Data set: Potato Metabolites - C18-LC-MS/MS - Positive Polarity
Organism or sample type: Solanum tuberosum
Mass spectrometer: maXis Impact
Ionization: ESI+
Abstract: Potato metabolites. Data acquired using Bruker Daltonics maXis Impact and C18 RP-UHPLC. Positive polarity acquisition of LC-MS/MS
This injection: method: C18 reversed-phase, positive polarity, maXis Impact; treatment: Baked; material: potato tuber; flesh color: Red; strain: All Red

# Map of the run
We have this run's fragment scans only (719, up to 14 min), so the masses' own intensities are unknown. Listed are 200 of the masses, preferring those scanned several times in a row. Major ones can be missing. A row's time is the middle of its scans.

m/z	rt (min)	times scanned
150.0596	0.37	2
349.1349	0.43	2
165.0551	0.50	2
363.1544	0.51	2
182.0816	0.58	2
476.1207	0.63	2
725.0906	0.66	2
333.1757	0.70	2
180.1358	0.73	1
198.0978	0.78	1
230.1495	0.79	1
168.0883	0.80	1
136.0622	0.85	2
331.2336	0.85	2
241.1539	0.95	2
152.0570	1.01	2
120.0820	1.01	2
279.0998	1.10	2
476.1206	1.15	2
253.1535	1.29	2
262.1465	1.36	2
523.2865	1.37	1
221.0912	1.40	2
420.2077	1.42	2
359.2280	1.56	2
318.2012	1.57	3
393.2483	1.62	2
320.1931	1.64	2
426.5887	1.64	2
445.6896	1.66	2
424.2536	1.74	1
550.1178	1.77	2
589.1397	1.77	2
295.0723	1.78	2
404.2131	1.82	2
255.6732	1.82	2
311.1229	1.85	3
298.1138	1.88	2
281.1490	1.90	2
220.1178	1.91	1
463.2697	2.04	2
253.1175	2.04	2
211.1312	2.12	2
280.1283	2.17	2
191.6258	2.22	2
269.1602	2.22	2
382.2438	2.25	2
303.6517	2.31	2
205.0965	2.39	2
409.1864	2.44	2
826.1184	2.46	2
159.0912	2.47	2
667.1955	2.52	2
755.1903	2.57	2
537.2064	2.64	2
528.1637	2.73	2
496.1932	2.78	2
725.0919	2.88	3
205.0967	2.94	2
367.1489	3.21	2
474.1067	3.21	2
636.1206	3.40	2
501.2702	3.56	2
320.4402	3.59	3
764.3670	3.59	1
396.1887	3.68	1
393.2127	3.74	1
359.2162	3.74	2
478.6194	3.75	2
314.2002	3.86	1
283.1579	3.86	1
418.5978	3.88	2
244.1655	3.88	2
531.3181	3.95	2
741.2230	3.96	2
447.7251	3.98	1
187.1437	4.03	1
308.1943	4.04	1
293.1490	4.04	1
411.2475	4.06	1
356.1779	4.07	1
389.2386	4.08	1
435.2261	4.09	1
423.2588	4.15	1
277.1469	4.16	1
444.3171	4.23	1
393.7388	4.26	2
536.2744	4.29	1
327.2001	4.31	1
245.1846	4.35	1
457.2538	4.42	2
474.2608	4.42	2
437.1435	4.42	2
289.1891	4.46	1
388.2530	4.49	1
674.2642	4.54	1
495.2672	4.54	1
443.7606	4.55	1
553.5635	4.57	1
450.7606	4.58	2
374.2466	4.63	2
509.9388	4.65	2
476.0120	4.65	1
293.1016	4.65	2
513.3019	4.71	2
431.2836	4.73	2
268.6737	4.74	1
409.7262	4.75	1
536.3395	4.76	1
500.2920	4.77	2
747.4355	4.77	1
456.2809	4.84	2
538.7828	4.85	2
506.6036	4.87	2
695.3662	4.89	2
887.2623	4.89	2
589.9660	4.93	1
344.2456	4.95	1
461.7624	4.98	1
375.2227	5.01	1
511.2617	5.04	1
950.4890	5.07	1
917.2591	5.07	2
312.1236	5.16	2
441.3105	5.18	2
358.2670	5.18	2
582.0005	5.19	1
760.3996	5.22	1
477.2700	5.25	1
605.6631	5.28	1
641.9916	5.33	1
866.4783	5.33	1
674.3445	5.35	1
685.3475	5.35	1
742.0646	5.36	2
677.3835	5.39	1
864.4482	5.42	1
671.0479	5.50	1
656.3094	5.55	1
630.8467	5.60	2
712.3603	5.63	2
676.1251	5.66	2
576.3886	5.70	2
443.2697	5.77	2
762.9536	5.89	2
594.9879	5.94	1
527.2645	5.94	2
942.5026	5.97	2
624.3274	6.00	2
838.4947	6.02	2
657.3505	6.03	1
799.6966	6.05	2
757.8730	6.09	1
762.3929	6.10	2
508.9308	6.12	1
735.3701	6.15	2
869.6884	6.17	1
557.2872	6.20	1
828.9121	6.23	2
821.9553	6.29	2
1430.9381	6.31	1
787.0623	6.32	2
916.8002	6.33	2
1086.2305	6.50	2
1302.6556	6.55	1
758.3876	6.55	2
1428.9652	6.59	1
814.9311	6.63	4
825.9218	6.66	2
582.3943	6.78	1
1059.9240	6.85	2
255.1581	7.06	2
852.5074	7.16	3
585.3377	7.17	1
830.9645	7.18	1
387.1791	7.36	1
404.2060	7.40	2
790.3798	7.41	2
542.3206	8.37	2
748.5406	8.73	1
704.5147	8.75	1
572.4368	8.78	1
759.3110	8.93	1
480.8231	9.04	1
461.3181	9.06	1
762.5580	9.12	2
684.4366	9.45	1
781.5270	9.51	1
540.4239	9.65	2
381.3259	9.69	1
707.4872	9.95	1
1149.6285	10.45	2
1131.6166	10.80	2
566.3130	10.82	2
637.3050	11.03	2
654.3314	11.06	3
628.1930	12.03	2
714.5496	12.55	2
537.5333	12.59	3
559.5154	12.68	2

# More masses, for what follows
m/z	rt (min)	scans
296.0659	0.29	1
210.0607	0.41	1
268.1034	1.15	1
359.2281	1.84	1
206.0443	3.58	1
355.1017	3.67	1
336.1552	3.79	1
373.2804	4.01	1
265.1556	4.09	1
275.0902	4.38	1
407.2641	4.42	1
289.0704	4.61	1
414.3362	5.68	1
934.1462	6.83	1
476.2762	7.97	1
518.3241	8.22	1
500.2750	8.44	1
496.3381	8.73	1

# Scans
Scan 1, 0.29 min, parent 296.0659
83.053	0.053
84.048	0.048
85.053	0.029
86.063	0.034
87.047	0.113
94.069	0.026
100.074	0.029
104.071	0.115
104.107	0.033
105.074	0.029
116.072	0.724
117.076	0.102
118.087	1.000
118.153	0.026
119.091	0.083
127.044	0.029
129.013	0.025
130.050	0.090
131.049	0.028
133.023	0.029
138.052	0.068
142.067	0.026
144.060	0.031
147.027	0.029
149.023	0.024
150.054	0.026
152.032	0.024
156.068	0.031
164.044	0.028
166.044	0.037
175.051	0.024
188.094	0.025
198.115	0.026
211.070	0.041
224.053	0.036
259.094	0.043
[M+K]+ of C8H20NO6P; best candidate, uncertain: Glycero-3-phosphocholine, C[N+](C)(C)CCOP(=O)([O-])OCC(O)CO. Estimated probability 0.70. Class: Glycerophospholipids. A better scan would help confirm this.
Peaks:
- m/z 104.071 C4H10NO2+ (loss of C4H10KO4P)
- m/z 118.087 C5H12NO2+ (loss of C3H8KO4P)
- m/z 130.050 C5H8NO3+
Possible structures for C8H20NO6P [M+K]+ (probability):
- Glycero-3-phosphocholine, C[N+](C)(C)CCOP(=O)([O-])OCC(O)CO (0.70)
- none of these (0.30)

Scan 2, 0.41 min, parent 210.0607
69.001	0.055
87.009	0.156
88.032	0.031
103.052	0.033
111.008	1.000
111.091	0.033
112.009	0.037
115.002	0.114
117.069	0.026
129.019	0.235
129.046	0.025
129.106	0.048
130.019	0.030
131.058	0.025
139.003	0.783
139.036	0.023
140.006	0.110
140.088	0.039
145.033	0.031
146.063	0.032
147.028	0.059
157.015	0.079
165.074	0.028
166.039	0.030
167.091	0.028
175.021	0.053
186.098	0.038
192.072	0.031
Likely Citric acid, O=C(O)CC(O)(CC(=O)O)C(=O)O (C6H8O7, [M+NH4]+). Estimated probability 0.72. Class: Carboxylic acids and derivatives. A better scan would help confirm this.
Peaks:
- m/z 87.009 C3H3O3+ (loss of C3H9NO4)
- m/z 111.008 C5H3O3+
- m/z 115.002 C4H3O4+
- m/z 129.019 C5H5O4+
- m/z 147.028 C5H7O5+ (loss of CH5NO2)
Possible structures for C6H8O7 [M+NH4]+ (probability):
- Citric acid, O=C(O)CC(O)(CC(=O)O)C(=O)O (0.72)
- 2-(dioxiran-3-ylmethyl)-2-hydroxybutanedioic acid, O=C(O)CC(O)(CC1OO1)C(=O)O (0.04)
- 2-[(3R)-3,5,5-trihydroxy-2-oxooxolan-3-yl]acetic acid, O=C(O)CC1(O)CC(O)(O)OC1=O (0.03)
- 2-(1-hydroperoxyethenyl)-2-hydroxybutanedioic acid, C=C(OO)C(O)(CC(=O)O)C(=O)O (0.03)
- none of these (0.18)

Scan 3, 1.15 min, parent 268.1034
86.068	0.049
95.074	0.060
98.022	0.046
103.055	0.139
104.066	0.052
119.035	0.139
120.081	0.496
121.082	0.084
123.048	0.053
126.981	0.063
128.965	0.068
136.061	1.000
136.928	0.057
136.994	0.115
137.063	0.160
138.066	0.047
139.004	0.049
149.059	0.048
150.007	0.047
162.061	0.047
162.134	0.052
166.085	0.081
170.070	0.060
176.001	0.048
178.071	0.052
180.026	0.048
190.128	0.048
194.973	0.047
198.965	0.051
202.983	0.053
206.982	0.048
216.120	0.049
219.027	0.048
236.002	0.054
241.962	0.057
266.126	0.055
Tentatively Adenosine, Nc1ncnc2c1ncn2C1OC(CO)C(O)C1O or a related isomer (C10H13N5O4, [M+H]+). Estimated probability 0.56. Class: Purine nucleosides.
Peaks:
- m/z 136.061 C5H6N5+ (loss of C5H8O4)
Possible structures for C10H13N5O4 [M+H]+ (probability):
- Adenosine, Nc1ncnc2c1ncn2C1OC(CO)C(O)C1O (0.26)
- none of these (0.74)

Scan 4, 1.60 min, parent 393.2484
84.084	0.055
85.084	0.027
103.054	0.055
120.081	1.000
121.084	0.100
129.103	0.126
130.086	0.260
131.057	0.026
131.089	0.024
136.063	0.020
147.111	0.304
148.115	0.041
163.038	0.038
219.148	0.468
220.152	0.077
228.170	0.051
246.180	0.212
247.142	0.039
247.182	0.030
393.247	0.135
Tentatively phenylalanylvalyllysine, CC(C)C(NC(=O)C(N)Cc1ccccc1)C(=O)NC(CCCCN)C(=O)O or a related isomer (C20H32N4O4, [M+H]+). Estimated probability 0.63. Class: Polypeptides.
Peaks:
- m/z 103.054 C8H7+
- m/z 130.086 C6H12NO2+
- m/z 219.148 C13H19N2O+ (loss of C7H14N2O3)
- m/z 228.170 C11H22N3O2+ (loss of C9H11NO2)
- m/z 246.180 C11H24N3O3+ (loss of C9H9NO)
- m/z 393.247 C20H33N4O4+ (precursor)

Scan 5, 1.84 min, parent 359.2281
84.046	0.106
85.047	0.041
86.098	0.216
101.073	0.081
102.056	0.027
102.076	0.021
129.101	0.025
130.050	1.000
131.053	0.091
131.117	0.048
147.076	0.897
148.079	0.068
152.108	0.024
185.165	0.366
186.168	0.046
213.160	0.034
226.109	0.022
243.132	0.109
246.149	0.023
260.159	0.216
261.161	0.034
Tentatively Val-Ile-Gln, CCC(C)C(NC(=O)C(N)C(C)C)C(=O)NC(CCC(N)=O)C(=O)O or a related isomer (C16H30N4O5, [M+H]+). Estimated probability 0.50. Class: Polypeptides.
Peaks:
- m/z 130.050 C5H8NO3+
- m/z 131.117 C6H15N2O+
- m/z 147.076 C5H11N2O3+
- m/z 185.165 C10H21N2O+ (loss of C6H10N2O4)
- m/z 260.159 C11H22N3O4+ (loss of C5H9NO)

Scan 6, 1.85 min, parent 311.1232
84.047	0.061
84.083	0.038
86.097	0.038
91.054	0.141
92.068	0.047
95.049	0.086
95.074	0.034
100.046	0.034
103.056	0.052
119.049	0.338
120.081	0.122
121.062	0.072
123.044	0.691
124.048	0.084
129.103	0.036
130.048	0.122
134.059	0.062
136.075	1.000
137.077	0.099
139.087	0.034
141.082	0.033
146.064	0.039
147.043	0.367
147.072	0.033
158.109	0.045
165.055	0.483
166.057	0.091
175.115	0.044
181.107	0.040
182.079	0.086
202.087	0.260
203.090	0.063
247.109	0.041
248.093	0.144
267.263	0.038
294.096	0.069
Tentative: Glutamyltyrosine (C14H18N2O6, [M+H]+), NC(CCC(O)=NC(Cc1ccc(O)cc1)C(=O)O)C(=O)O, or a close isomer. Belongs to Organic acids and derivatives > Carboxylic acids and derivatives.
Peaks:
- m/z 91.054 C7H7+
- m/z 95.049 C6H7O+
- m/z 119.049 C8H7O+ (loss of C6H12N2O5)
- m/z 123.044 C7H7O2+ (loss of C7H12N2O4)
- m/z 136.075 C8H10NO+ (loss of C6H9NO5)
- m/z 165.055 C9H9O3+ (loss of C5H10N2O3)
- m/z 202.087 C12H12NO2+ (loss of C2H7NO4)
- m/z 294.096 C14H16NO6+ (loss of NH3)

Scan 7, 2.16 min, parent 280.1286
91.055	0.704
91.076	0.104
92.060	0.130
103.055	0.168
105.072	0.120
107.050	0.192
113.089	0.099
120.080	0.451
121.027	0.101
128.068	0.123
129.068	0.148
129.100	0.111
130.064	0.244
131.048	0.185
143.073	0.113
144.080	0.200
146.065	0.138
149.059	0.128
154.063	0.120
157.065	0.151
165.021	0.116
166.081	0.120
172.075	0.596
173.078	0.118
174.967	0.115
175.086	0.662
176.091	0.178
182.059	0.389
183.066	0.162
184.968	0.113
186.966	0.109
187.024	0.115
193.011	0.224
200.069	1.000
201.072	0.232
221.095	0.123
Tentatively asparaginyl-phenylalanine, NC(=O)CC(N)C(=O)NC(Cc1ccccc1)C(=O)O or a related isomer (C13H17N3O4, [M+H]+). Estimated probability 0.51. Class: Carboxylic acids and derivatives.
Peaks:
- m/z 91.055 C7H7+ (loss of C6H11N3O4)
- m/z 91.076 C4H11O2+ (loss of C9H7N3O2)
- m/z 103.055 C8H7+ (loss of C5H11N3O4)
- m/z 121.027 C5H3N3O+•
- m/z 131.048 C9H7O+ (loss of C4H11N3O3)
- m/z 143.073 C10H9N+•
- m/z 144.080 C10H10N+ (loss of C3H8N2O4)
- m/z 149.059 C9H9O2+ (loss of C4H9N3O2)
- m/z 154.063 C8H10O3+•
- m/z 157.065 C11H9O+ (loss of C2H9N3O3)
- m/z 166.081 C4H12N3O4+ (loss of C9H6)
- m/z 172.075 C11H10NO+ (loss of C2H8N2O3)
- m/z 175.086 C10H11N2O+ (loss of C3H7NO3)
- m/z 182.059 C12H8NO+
- m/z 183.066 C9H11O4+ (loss of C4H7N3)

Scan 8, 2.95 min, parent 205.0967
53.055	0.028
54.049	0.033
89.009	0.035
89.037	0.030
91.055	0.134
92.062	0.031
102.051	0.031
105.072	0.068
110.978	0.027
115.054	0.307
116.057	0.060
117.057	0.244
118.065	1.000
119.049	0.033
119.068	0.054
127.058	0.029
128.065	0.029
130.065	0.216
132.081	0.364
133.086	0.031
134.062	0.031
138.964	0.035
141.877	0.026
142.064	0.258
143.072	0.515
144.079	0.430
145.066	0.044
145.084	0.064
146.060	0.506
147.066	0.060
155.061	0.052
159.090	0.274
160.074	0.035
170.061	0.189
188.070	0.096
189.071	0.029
[M+H]+, C11H12N2O2, NC(Cc1c[nH]c2ccccc12)C(=O)O, Tryptophan [level 2]. Class: Indoles and derivatives.
Peaks:
- m/z 91.055 C7H7+ (loss of C4H6N2O2)
- m/z 115.054 C9H7+ (loss of C2H6N2O2)
- m/z 117.057 C8H7N+•
- m/z 118.065 C8H8N+ (loss of C3H5NO2)
- m/z 130.065 C9H8N+ indolylmethyl (quinolinium)
- m/z 132.081 C9H10N+ (loss of C2H3NO2)
- m/z 142.064 C10H8N+ (loss of CH5NO2)
- m/z 143.072 C10H9N+•
- m/z 146.060 C9H8NO+ (loss of C2H5NO)
- m/z 170.061 C11H8NO+ (loss of H2O + NH3)
- m/z 188.070 C11H10NO2+ (loss of NH3)

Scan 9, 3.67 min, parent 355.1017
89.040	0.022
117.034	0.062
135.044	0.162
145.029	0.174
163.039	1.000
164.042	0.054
Level 2: Chlorogenic Acid | C16H18O9 | [M+H]+ | O=C(C=Cc1ccc(O)c(O)c1)OC1CC(O)(C(=O)O)CC(O)C1O Alternative with the same formula: Cryptochlorogenic acid (O=C(C=Cc1ccc(O)c(O)c1)OC1C(O)CC(O)(C(=O)O)CC1O). Class: Organic oxygen compounds / Organooxygen compounds.
Peaks:
- m/z 117.034 C8H5O+
- m/z 135.044 C8H7O2+
- m/z 145.029 C9H5O2+
- m/z 163.039 C9H7O3+ (loss of C7H12O6)

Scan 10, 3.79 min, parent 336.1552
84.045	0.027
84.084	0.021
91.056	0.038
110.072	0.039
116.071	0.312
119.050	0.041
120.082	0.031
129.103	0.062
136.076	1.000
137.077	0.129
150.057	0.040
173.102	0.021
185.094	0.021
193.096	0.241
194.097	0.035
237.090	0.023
Tentatively Gly-Tyr-Pro, NCC(=O)NC(Cc1ccc(O)cc1)C(=O)N1CCCC1C(=O)O or a related isomer (C16H21N3O5, [M+H]+). Estimated probability 0.51. Class: Carboxylic acids and derivatives.
Peaks:
- m/z 116.071 C5H10NO2+
- m/z 119.050 C8H7O+
- m/z 136.076 C8H10NO+
Possible structures for C16H21N3O5 [M+H]+ (probability):
- Gly-Tyr-Pro, NCC(=O)NC(Cc1ccc(O)cc1)C(=O)N1CCCC1C(=O)O (0.43)
- Tyr-Gly-Pro, NC(Cc1ccc(O)cc1)C(=O)NCC(=O)N1CCCC1C(=O)O (0.05)
- none of these (0.52)

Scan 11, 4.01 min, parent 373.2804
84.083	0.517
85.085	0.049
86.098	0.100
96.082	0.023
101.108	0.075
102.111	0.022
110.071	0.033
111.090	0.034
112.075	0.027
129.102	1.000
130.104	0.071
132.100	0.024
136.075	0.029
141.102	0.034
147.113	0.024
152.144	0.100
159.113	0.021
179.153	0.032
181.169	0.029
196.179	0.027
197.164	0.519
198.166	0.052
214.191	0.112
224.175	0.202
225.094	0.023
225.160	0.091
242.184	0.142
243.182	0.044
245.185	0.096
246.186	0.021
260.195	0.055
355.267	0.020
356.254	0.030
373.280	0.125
Tentatively Leu-Lys-Leu, CC(C)CC(N)C(=O)NC(CCCCN)C(=O)NC(CC(C)C)C(=O)O or a related isomer (C18H36N4O4, [M+H]+). Estimated probability 0.52. Class: Polypeptides.
Peaks:
- m/z 101.108 C5H13N2+
- m/z 152.144 C10H18N+
- m/z 197.164 C11H21N2O+ (loss of C7H16N2O3)
- m/z 214.191 C11H24N3O+ (loss of C7H13NO3)
- m/z 224.175 C12H22N3O+ (loss of C6H15NO3)
- m/z 225.160 C12H21N2O2+ (loss of C6H16N2O2)
- m/z 243.182 C11H23N4O2+ (loss of C7H14O2)
- m/z 245.185 C12H25N2O3+ (loss of C6H12N2O)
- m/z 373.280 C18H37N4O4+ (precursor)

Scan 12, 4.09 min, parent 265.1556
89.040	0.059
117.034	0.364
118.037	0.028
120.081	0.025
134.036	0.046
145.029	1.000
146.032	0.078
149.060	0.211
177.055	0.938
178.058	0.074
Level 2: Feruloylputrescine | C14H20N2O3 | [M+H]+ | COc1cc(C=CC(=O)NCCCCN)ccc1O. Belongs to Cinnamic acids and derivatives.
Peaks:
- m/z 117.034 C8H5O+ (loss of C6H16N2O2)
- m/z 145.029 C9H5O2+
- m/z 149.060 C9H9O2+ (loss of C5H12N2O)
- m/z 177.055 C10H9O3+ feruloyl acylium

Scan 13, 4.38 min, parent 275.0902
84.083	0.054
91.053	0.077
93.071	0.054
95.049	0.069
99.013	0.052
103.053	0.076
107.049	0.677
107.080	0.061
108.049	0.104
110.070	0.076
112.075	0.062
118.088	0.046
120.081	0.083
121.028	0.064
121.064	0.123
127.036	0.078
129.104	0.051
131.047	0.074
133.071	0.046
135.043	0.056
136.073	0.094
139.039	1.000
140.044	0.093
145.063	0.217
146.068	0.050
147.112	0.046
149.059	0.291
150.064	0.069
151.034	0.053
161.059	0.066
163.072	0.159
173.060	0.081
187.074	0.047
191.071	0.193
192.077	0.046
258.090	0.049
[M+H]+ of C15H14O5. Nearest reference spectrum Afzelechin, Oc1ccc(C2Oc3cc(O)cc(O)c3CC2O)cc1; the fit is partial, so an isomer is as likely. Class: Phenylpropanoids and polyketides / Flavonoids.
Peaks:
- m/z 91.053 C7H7+ (loss of C8H8O5)
- m/z 95.049 C6H7O+ (loss of C9H8O4)
- m/z 103.053 C8H7+ (loss of C7H8O5)
- m/z 107.049 C7H7O+ (loss of C8H8O4)
- m/z 121.064 C8H9O+ (loss of C7H6O4)
- m/z 139.039 C7H7O3+ (loss of C8H8O2)
- m/z 149.059 C9H9O2+ (loss of C6H6O3)
- m/z 161.059 C10H9O2+ (loss of C5H6O3)
- m/z 173.060 C11H9O2+ (loss of C4H6O3)
- m/z 191.071 C11H11O3+ (loss of C4H4O2)

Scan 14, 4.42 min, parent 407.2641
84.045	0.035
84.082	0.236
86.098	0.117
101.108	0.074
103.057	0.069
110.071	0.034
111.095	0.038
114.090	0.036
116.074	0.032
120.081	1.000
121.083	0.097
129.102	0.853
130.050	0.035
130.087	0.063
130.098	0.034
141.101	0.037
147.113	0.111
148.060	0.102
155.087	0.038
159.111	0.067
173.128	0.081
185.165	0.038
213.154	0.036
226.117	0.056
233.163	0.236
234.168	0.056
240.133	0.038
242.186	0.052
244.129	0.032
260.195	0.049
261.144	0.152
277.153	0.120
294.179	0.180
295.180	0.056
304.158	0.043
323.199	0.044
Tentatively isoleucylphenylalanyllysine, CCC(C)C(N)C(=O)NC(Cc1ccccc1)C(=O)NC(CCCCN)C(=O)O or a related isomer (C21H34N4O4, [M+H]+). Estimated probability 0.52. Class: Polypeptides.
Peaks:
- m/z 101.108 C5H13N2+
- m/z 130.087 C6H12NO2+
- m/z 147.113 C6H15N2O2+
- m/z 148.060 C5H10NO4+
- m/z 173.128 C8H17N2O2+
- m/z 233.163 C14H21N2O+ (loss of C7H14N2O3)
- m/z 242.186 C12H24N3O2+ (loss of C9H11NO2)
- m/z 277.153 C15H21N2O3+ (loss of C6H14N2O)

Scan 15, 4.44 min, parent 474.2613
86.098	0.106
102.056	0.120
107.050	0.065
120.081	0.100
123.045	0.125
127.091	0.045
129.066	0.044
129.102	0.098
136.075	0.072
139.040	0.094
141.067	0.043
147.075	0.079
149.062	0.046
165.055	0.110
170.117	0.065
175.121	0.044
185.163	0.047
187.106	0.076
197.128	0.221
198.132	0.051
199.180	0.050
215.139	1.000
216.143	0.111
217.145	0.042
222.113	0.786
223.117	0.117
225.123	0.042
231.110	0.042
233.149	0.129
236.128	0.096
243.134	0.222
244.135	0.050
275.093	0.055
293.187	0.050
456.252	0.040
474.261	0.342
Likely Di-dihydrocaffeoyl spermidine, O=C(CCc1ccc(O)c(O)c1)NCCCCNCCCNC(=O)CCc1ccc(O)c(O)c1 or a close isomer (C25H35N3O6, [M+H]+). Estimated probability 0.82. Class: Phenols.
Peaks:
- m/z 107.050 C7H7O+
- m/z 123.045 C7H7O2+
- m/z 129.066 C5H9N2O2+
- m/z 136.075 C8H10NO+
- m/z 141.067 C6H9N2O2+
- m/z 165.055 C9H9O3+
- m/z 170.117 C9H16NO2+
- m/z 197.128 C10H17N2O2+
- m/z 199.180 C11H23N2O+
- m/z 215.139 C10H19N2O3+
- m/z 222.113 C12H16NO3+
- m/z 225.123 C11H17N2O3+
- m/z 233.149 C10H21N2O4+
- m/z 236.128 C13H18NO3+
- m/z 243.134 C11H19N2O4+
- m/z 293.187 C16H25N2O3+ (loss of C9H11NO3)
- m/z 474.261 C25H36N3O6+ (precursor)
Possible structures for C25H35N3O6 [M+H]+ (probability):
- Di-dihydrocaffeoyl spermidine, O=C(CCc1ccc(O)c(O)c1)NCCCCNCCCNC(=O)CCc1ccc(O)c(O)c1 (0.45)
- NCCCCN(CCCNC(=O)CCc1ccc(O)c(O)c1)C(=O)CCc1ccc(O)c(O)c1 (0.09)
- NCCCN(CCCCNC(=O)CCc1ccc(O)c(O)c1)C(=O)CCc1ccc(O)c(O)c1 (0.07)
- NCCCNCCCCN(C(=O)CCc1ccc(O)c(O)c1)C(=O)CCc1ccc(O)c(O)c1 (0.03)
- none of these (0.36)

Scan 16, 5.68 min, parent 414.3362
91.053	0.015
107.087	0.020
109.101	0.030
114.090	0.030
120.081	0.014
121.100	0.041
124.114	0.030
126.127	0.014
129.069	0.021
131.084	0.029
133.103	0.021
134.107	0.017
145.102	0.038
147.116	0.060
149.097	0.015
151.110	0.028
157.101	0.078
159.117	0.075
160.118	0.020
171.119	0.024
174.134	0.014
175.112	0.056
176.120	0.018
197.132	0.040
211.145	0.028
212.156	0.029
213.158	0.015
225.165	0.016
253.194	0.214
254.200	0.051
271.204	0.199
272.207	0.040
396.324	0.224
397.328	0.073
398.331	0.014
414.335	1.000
Tentative: Solasodine (C27H43NO2, [M+H]+), CC1CCC2(NC1)OC1CC3C4CC=C5CC(O)CCC5(C)C4CCC3(C)C1C2C, or a close isomer. Compound class: Steroids and steroid derivatives.
Peaks:
- m/z 109.101 C8H13+
- m/z 126.127 C8H16N+
- m/z 145.102 C11H13+
- m/z 147.116 C11H15+
- m/z 157.101 C12H13+
- m/z 159.117 C12H15+
- m/z 175.112 C12H15O+
- m/z 197.132 C15H17+
- m/z 253.194 C19H25+ (loss of C8H19NO2)
- m/z 271.204 C19H27O+ (loss of C8H17NO)
- m/z 396.324 C27H42NO+ (loss of H2O)
- m/z 414.335 C27H44NO2+ (precursor)

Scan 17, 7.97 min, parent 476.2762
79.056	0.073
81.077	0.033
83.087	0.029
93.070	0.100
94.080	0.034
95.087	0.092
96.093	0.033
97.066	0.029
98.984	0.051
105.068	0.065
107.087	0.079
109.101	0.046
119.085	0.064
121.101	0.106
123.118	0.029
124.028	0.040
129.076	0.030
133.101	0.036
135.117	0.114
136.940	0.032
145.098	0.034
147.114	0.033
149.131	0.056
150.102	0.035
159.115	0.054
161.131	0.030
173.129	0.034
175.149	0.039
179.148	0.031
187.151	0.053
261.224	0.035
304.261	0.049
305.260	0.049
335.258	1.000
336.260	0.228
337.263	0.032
[M+H]+ of LPE 18:3, C23H42NO7P (rule-based lipid annotation).
Peaks:
- m/z 93.070 C7H9+
- m/z 98.984 H4O4P+
- m/z 109.101 C8H13+
- m/z 119.085 C9H11+
- m/z 121.101 C9H13+
- m/z 135.117 C10H15+
- m/z 335.258 C21H35O3+ (loss of C2H8NO4P)

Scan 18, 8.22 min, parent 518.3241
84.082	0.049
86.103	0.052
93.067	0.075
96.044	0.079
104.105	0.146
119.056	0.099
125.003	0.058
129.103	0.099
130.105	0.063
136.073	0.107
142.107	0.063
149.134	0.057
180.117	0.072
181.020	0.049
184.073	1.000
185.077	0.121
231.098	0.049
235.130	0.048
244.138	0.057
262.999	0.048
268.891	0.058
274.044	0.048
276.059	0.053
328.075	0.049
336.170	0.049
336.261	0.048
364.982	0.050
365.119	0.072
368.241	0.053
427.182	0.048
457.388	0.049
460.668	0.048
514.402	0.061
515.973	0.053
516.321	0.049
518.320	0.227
A weak lead: LPC 18:3, C26H48NO7P, [M+H]+. Estimated probability 0.59.
Peaks:
- m/z 96.044 C5H6NO+
- m/z 184.073 C5H15NO4P+
- m/z 231.098 C7H20O6P+
- m/z 518.320 C26H49NO7P+ (precursor)

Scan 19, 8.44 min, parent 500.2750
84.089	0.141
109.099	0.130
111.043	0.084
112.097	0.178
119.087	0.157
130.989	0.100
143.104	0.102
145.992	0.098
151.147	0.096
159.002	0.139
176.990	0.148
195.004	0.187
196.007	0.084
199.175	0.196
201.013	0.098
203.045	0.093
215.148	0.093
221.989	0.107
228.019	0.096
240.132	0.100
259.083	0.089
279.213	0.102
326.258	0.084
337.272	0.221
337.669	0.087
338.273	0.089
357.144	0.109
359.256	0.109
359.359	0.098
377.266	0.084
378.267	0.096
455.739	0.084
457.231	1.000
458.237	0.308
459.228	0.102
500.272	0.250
A weak lead: LPE 18:2, C23H44NO7P, [M+Na]+. Estimated probability 0.58.
Peaks:
- m/z 130.989 C4H4O3P+
- m/z 195.004 C3H9NaO6P+
- m/z 203.045 C6H13NaO4P+
- m/z 337.272 C19H38NaO3+ (loss of C4H6NO4P)
- m/z 357.144 C15H27NaO6P+ (loss of C8H17NO)
- m/z 359.256 C21H36NaO3+ (loss of C2H8NO4P)
- m/z 377.266 C21H38NaO4+ (loss of C2H6NO3P)
- m/z 457.231 C21H39NaO7P+ (loss of C2H5N)
- m/z 500.272 C23H44NNaO7P+ (precursor)

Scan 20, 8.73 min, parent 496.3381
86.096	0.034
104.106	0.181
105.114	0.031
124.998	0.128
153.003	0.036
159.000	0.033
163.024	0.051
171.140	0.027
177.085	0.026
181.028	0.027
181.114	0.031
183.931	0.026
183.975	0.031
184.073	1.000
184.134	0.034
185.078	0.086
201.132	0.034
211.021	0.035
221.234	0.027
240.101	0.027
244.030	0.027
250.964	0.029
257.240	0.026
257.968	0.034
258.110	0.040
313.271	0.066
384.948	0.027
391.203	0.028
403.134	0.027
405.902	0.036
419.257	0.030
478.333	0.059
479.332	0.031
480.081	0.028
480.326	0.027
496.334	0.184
[M+H]+ of LPC 16:0, C24H50NO7P (rule-based lipid annotation).
Peaks:
- m/z 104.106 C5H14NO+
- m/z 184.073 C5H15NO4P+
- m/z 258.110 C8H21NO6P+
- m/z 496.334 C24H51NO7P+ (precursor)

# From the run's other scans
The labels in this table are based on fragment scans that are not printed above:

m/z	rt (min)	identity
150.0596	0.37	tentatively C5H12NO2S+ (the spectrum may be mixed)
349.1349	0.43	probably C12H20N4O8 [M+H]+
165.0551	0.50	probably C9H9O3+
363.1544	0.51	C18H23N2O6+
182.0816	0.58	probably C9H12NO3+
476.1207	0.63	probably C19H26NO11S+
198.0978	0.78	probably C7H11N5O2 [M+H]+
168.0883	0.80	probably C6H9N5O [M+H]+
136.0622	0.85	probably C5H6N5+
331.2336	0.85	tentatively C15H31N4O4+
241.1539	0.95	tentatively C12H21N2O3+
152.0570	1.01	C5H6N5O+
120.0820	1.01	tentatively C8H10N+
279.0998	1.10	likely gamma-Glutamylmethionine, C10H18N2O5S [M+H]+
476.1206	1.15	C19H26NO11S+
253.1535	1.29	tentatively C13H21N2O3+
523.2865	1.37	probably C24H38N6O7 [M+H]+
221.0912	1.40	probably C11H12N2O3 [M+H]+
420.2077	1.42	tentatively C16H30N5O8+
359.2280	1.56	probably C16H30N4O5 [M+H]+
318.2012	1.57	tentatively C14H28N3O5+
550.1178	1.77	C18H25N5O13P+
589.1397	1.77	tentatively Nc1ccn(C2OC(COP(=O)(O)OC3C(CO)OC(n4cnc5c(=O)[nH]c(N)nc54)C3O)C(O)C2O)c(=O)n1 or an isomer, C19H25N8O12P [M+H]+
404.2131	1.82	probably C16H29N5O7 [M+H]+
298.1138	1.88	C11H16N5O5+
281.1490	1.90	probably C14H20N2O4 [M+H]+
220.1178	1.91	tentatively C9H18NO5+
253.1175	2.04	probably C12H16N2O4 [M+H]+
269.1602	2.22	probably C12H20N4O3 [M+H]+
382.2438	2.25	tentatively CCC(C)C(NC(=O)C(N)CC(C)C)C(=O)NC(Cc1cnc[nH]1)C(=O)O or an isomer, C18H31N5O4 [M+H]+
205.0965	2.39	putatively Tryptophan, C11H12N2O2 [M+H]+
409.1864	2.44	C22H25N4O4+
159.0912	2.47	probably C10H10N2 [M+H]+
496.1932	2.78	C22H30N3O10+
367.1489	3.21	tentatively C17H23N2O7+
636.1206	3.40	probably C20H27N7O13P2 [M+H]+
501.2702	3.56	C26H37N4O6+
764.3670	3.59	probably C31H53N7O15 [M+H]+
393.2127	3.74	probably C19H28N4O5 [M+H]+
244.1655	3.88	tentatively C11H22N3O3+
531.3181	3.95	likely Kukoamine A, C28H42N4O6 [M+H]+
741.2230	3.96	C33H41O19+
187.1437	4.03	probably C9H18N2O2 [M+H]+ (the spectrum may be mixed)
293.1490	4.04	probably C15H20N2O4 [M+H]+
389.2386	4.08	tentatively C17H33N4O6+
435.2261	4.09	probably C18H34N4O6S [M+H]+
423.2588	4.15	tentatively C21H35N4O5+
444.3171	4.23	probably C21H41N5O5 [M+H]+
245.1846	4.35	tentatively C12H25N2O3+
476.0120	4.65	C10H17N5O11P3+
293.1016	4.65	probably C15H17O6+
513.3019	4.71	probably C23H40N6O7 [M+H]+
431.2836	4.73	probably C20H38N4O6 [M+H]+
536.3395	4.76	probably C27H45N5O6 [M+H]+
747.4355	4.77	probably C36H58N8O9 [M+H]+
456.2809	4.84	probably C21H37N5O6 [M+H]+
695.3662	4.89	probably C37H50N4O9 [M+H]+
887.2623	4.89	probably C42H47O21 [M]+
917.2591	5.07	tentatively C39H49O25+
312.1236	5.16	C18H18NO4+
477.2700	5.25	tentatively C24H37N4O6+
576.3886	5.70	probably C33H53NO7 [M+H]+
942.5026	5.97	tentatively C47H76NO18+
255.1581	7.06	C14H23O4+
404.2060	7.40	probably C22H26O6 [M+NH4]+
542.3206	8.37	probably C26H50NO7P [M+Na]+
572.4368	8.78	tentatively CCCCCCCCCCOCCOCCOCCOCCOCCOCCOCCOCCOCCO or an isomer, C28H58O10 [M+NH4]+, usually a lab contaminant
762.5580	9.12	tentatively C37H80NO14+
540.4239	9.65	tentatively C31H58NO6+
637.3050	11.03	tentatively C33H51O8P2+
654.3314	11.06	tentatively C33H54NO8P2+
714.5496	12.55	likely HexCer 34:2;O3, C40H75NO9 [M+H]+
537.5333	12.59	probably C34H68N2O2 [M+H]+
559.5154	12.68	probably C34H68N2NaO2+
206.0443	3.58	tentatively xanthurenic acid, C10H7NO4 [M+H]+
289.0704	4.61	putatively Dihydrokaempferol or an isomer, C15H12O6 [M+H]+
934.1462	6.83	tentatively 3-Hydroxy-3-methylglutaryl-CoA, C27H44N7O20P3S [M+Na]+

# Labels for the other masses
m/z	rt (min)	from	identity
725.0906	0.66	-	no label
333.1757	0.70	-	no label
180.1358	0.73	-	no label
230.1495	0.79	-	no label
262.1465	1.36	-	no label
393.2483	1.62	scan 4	tentatively phenylalanylvalyllysine or an isomer, C20H32N4O4 [M+H]+
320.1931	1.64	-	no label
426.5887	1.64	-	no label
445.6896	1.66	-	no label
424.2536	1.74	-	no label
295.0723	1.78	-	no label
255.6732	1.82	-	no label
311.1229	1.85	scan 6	tentatively Glutamyltyrosine or an isomer, C14H18N2O6 [M+H]+
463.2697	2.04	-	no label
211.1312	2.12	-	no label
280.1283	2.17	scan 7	tentatively asparaginyl-phenylalanine or an isomer, C13H17N3O4 [M+H]+
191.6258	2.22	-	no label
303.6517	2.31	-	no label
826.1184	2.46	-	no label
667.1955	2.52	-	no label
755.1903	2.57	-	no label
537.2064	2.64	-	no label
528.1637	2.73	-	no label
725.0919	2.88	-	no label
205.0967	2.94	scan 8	putatively Tryptophan, C11H12N2O2 [M+H]+
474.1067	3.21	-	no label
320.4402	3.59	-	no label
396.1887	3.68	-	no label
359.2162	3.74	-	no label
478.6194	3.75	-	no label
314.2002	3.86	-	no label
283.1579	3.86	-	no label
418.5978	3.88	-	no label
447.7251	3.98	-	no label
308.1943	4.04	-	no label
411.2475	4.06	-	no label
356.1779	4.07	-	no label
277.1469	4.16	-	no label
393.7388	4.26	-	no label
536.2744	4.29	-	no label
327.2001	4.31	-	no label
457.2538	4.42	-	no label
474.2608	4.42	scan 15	likely Di-dihydrocaffeoyl spermidine or an isomer, C25H35N3O6 [M+H]+
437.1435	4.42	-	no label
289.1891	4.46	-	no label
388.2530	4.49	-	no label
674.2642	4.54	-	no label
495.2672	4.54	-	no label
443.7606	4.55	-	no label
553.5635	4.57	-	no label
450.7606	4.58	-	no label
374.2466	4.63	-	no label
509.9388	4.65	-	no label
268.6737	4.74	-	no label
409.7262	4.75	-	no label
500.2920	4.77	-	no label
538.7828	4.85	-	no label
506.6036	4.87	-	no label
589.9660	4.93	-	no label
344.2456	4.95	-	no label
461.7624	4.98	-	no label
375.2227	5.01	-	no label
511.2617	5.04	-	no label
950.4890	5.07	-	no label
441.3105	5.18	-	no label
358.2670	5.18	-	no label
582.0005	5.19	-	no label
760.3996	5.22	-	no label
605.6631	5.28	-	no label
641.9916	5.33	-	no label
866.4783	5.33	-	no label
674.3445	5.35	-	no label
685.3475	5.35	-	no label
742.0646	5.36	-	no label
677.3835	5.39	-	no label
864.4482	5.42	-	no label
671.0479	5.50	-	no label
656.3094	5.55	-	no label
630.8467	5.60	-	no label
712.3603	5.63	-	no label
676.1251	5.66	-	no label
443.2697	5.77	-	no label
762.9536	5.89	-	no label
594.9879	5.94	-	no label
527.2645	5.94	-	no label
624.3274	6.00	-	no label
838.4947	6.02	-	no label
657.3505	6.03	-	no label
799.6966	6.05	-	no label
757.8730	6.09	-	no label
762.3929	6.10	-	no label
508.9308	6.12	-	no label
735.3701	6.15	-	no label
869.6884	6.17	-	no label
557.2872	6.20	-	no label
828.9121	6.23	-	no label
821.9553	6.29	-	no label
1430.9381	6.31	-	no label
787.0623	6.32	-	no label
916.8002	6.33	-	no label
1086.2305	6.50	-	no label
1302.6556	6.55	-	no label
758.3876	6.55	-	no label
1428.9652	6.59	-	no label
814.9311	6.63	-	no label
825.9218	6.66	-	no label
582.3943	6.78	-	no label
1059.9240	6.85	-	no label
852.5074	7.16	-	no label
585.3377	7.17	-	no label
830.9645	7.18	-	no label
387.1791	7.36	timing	probably [M+H]+ of the molecule that gives 404.2060 (C22H26O6)
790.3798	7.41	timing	probably [2M+NH4]+ of the molecule that gives 404.2060 (C22H26O6)
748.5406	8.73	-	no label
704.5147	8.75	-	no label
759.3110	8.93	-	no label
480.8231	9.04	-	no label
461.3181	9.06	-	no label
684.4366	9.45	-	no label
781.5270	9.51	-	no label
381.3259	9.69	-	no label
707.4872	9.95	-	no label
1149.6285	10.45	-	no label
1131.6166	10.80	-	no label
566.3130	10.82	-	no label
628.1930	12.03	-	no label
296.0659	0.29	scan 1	tentatively Glycero-3-phosphocholine, C8H20NO6P [M+K]+
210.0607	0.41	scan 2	likely Citric acid, C6H8O7 [M+NH4]+
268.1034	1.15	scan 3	tentatively Adenosine or an isomer, C10H13N5O4 [M+H]+
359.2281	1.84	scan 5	tentatively Val-Ile-Gln or an isomer, C16H30N4O5 [M+H]+
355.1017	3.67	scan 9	putatively Chlorogenic Acid or an isomer, C16H18O9 [M+H]+
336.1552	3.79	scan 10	tentatively Gly-Tyr-Pro or an isomer, C16H21N3O5 [M+H]+
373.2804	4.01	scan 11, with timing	tentatively Leu-Lys-Leu or an isomer, C18H36N4O4 [M+H]+, though it may just be [2M+H]+ of the molecule that gives 187.1437 (C9H18N2O2)
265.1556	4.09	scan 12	putatively Feruloylputrescine, C14H20N2O3 [M+H]+
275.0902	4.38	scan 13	tentatively Afzelechin or an isomer, C15H14O5 [M+H]+
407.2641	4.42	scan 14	tentatively isoleucylphenylalanyllysine or an isomer, C21H34N4O4 [M+H]+
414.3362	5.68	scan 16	tentatively Solasodine or an isomer, C27H43NO2 [M+H]+
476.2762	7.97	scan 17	LPE 18:3, C23H42NO7P [M+H]+
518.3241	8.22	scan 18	tentatively LPC 18:3, C26H48NO7P [M+H]+
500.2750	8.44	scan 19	tentatively LPE 18:2, C23H44NO7P [M+Na]+
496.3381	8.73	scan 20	LPC 16:0, C24H50NO7P [M+H]+

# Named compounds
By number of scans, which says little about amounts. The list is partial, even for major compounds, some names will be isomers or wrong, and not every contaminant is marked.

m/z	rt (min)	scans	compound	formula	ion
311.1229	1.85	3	tentatively Glutamyltyrosine or an isomer	C14H18N2O6	[M+H]+
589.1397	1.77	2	tentatively Nc1ccn(C2OC(COP(=O)(O)OC3C(CO)OC(n4cnc5c(=O)[nH]c(N)nc54)C3O)C(O)C2O)c(=O)n1 or an isomer	C19H25N8O12P	[M+H]+
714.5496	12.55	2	likely HexCer 34:2;O3	C40H75NO9	[M+H]+
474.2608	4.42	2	likely Di-dihydrocaffeoyl spermidine or an isomer	C25H35N3O6	[M+H]+
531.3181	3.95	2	likely Kukoamine A	C28H42N4O6	[M+H]+
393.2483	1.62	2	tentatively phenylalanylvalyllysine or an isomer	C20H32N4O4	[M+H]+
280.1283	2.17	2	tentatively asparaginyl-phenylalanine or an isomer	C13H17N3O4	[M+H]+
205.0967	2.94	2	putatively Tryptophan	C11H12N2O2	[M+H]+
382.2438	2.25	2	tentatively CCC(C)C(NC(=O)C(N)CC(C)C)C(=O)NC(Cc1cnc[nH]1)C(=O)O or an isomer	C18H31N5O4	[M+H]+
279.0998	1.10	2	likely gamma-Glutamylmethionine	C10H18N2O5S	[M+H]+
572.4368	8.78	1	tentatively CCCCCCCCCCOCCOCCOCCOCCOCCOCCOCCOCCOCCO or an isomer, usually a lab contaminant	C28H58O10	[M+NH4]+
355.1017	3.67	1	putatively Chlorogenic Acid or an isomer	C16H18O9	[M+H]+
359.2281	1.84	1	tentatively Val-Ile-Gln or an isomer	C16H30N4O5	[M+H]+
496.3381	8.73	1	LPC 16:0	C24H50NO7P	[M+H]+
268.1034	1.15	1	tentatively Adenosine or an isomer	C10H13N5O4	[M+H]+
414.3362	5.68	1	tentatively Solasodine or an isomer	C27H43NO2	[M+H]+
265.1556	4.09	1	putatively Feruloylputrescine	C14H20N2O3	[M+H]+
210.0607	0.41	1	likely Citric acid	C6H8O7	[M+NH4]+
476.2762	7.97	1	LPE 18:3	C23H42NO7P	[M+H]+
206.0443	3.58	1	tentatively xanthurenic acid	C10H7NO4	[M+H]+
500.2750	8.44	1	tentatively LPE 18:2	C23H44NO7P	[M+Na]+
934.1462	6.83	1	tentatively 3-Hydroxy-3-methylglutaryl-CoA	C27H44N7O20P3S	[M+Na]+
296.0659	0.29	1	tentatively Glycero-3-phosphocholine	C8H20NO6P	[M+K]+
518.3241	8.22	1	tentatively LPC 18:3	C26H48NO7P	[M+H]+
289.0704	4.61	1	putatively Dihydrokaempferol or an isomer	C15H12O6	[M+H]+
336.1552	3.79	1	tentatively Gly-Tyr-Pro or an isomer	C16H21N3O5	[M+H]+
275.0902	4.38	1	tentatively Afzelechin or an isomer	C15H14O5	[M+H]+
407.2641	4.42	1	tentatively isoleucylphenylalanyllysine or an isomer	C21H34N4O4	[M+H]+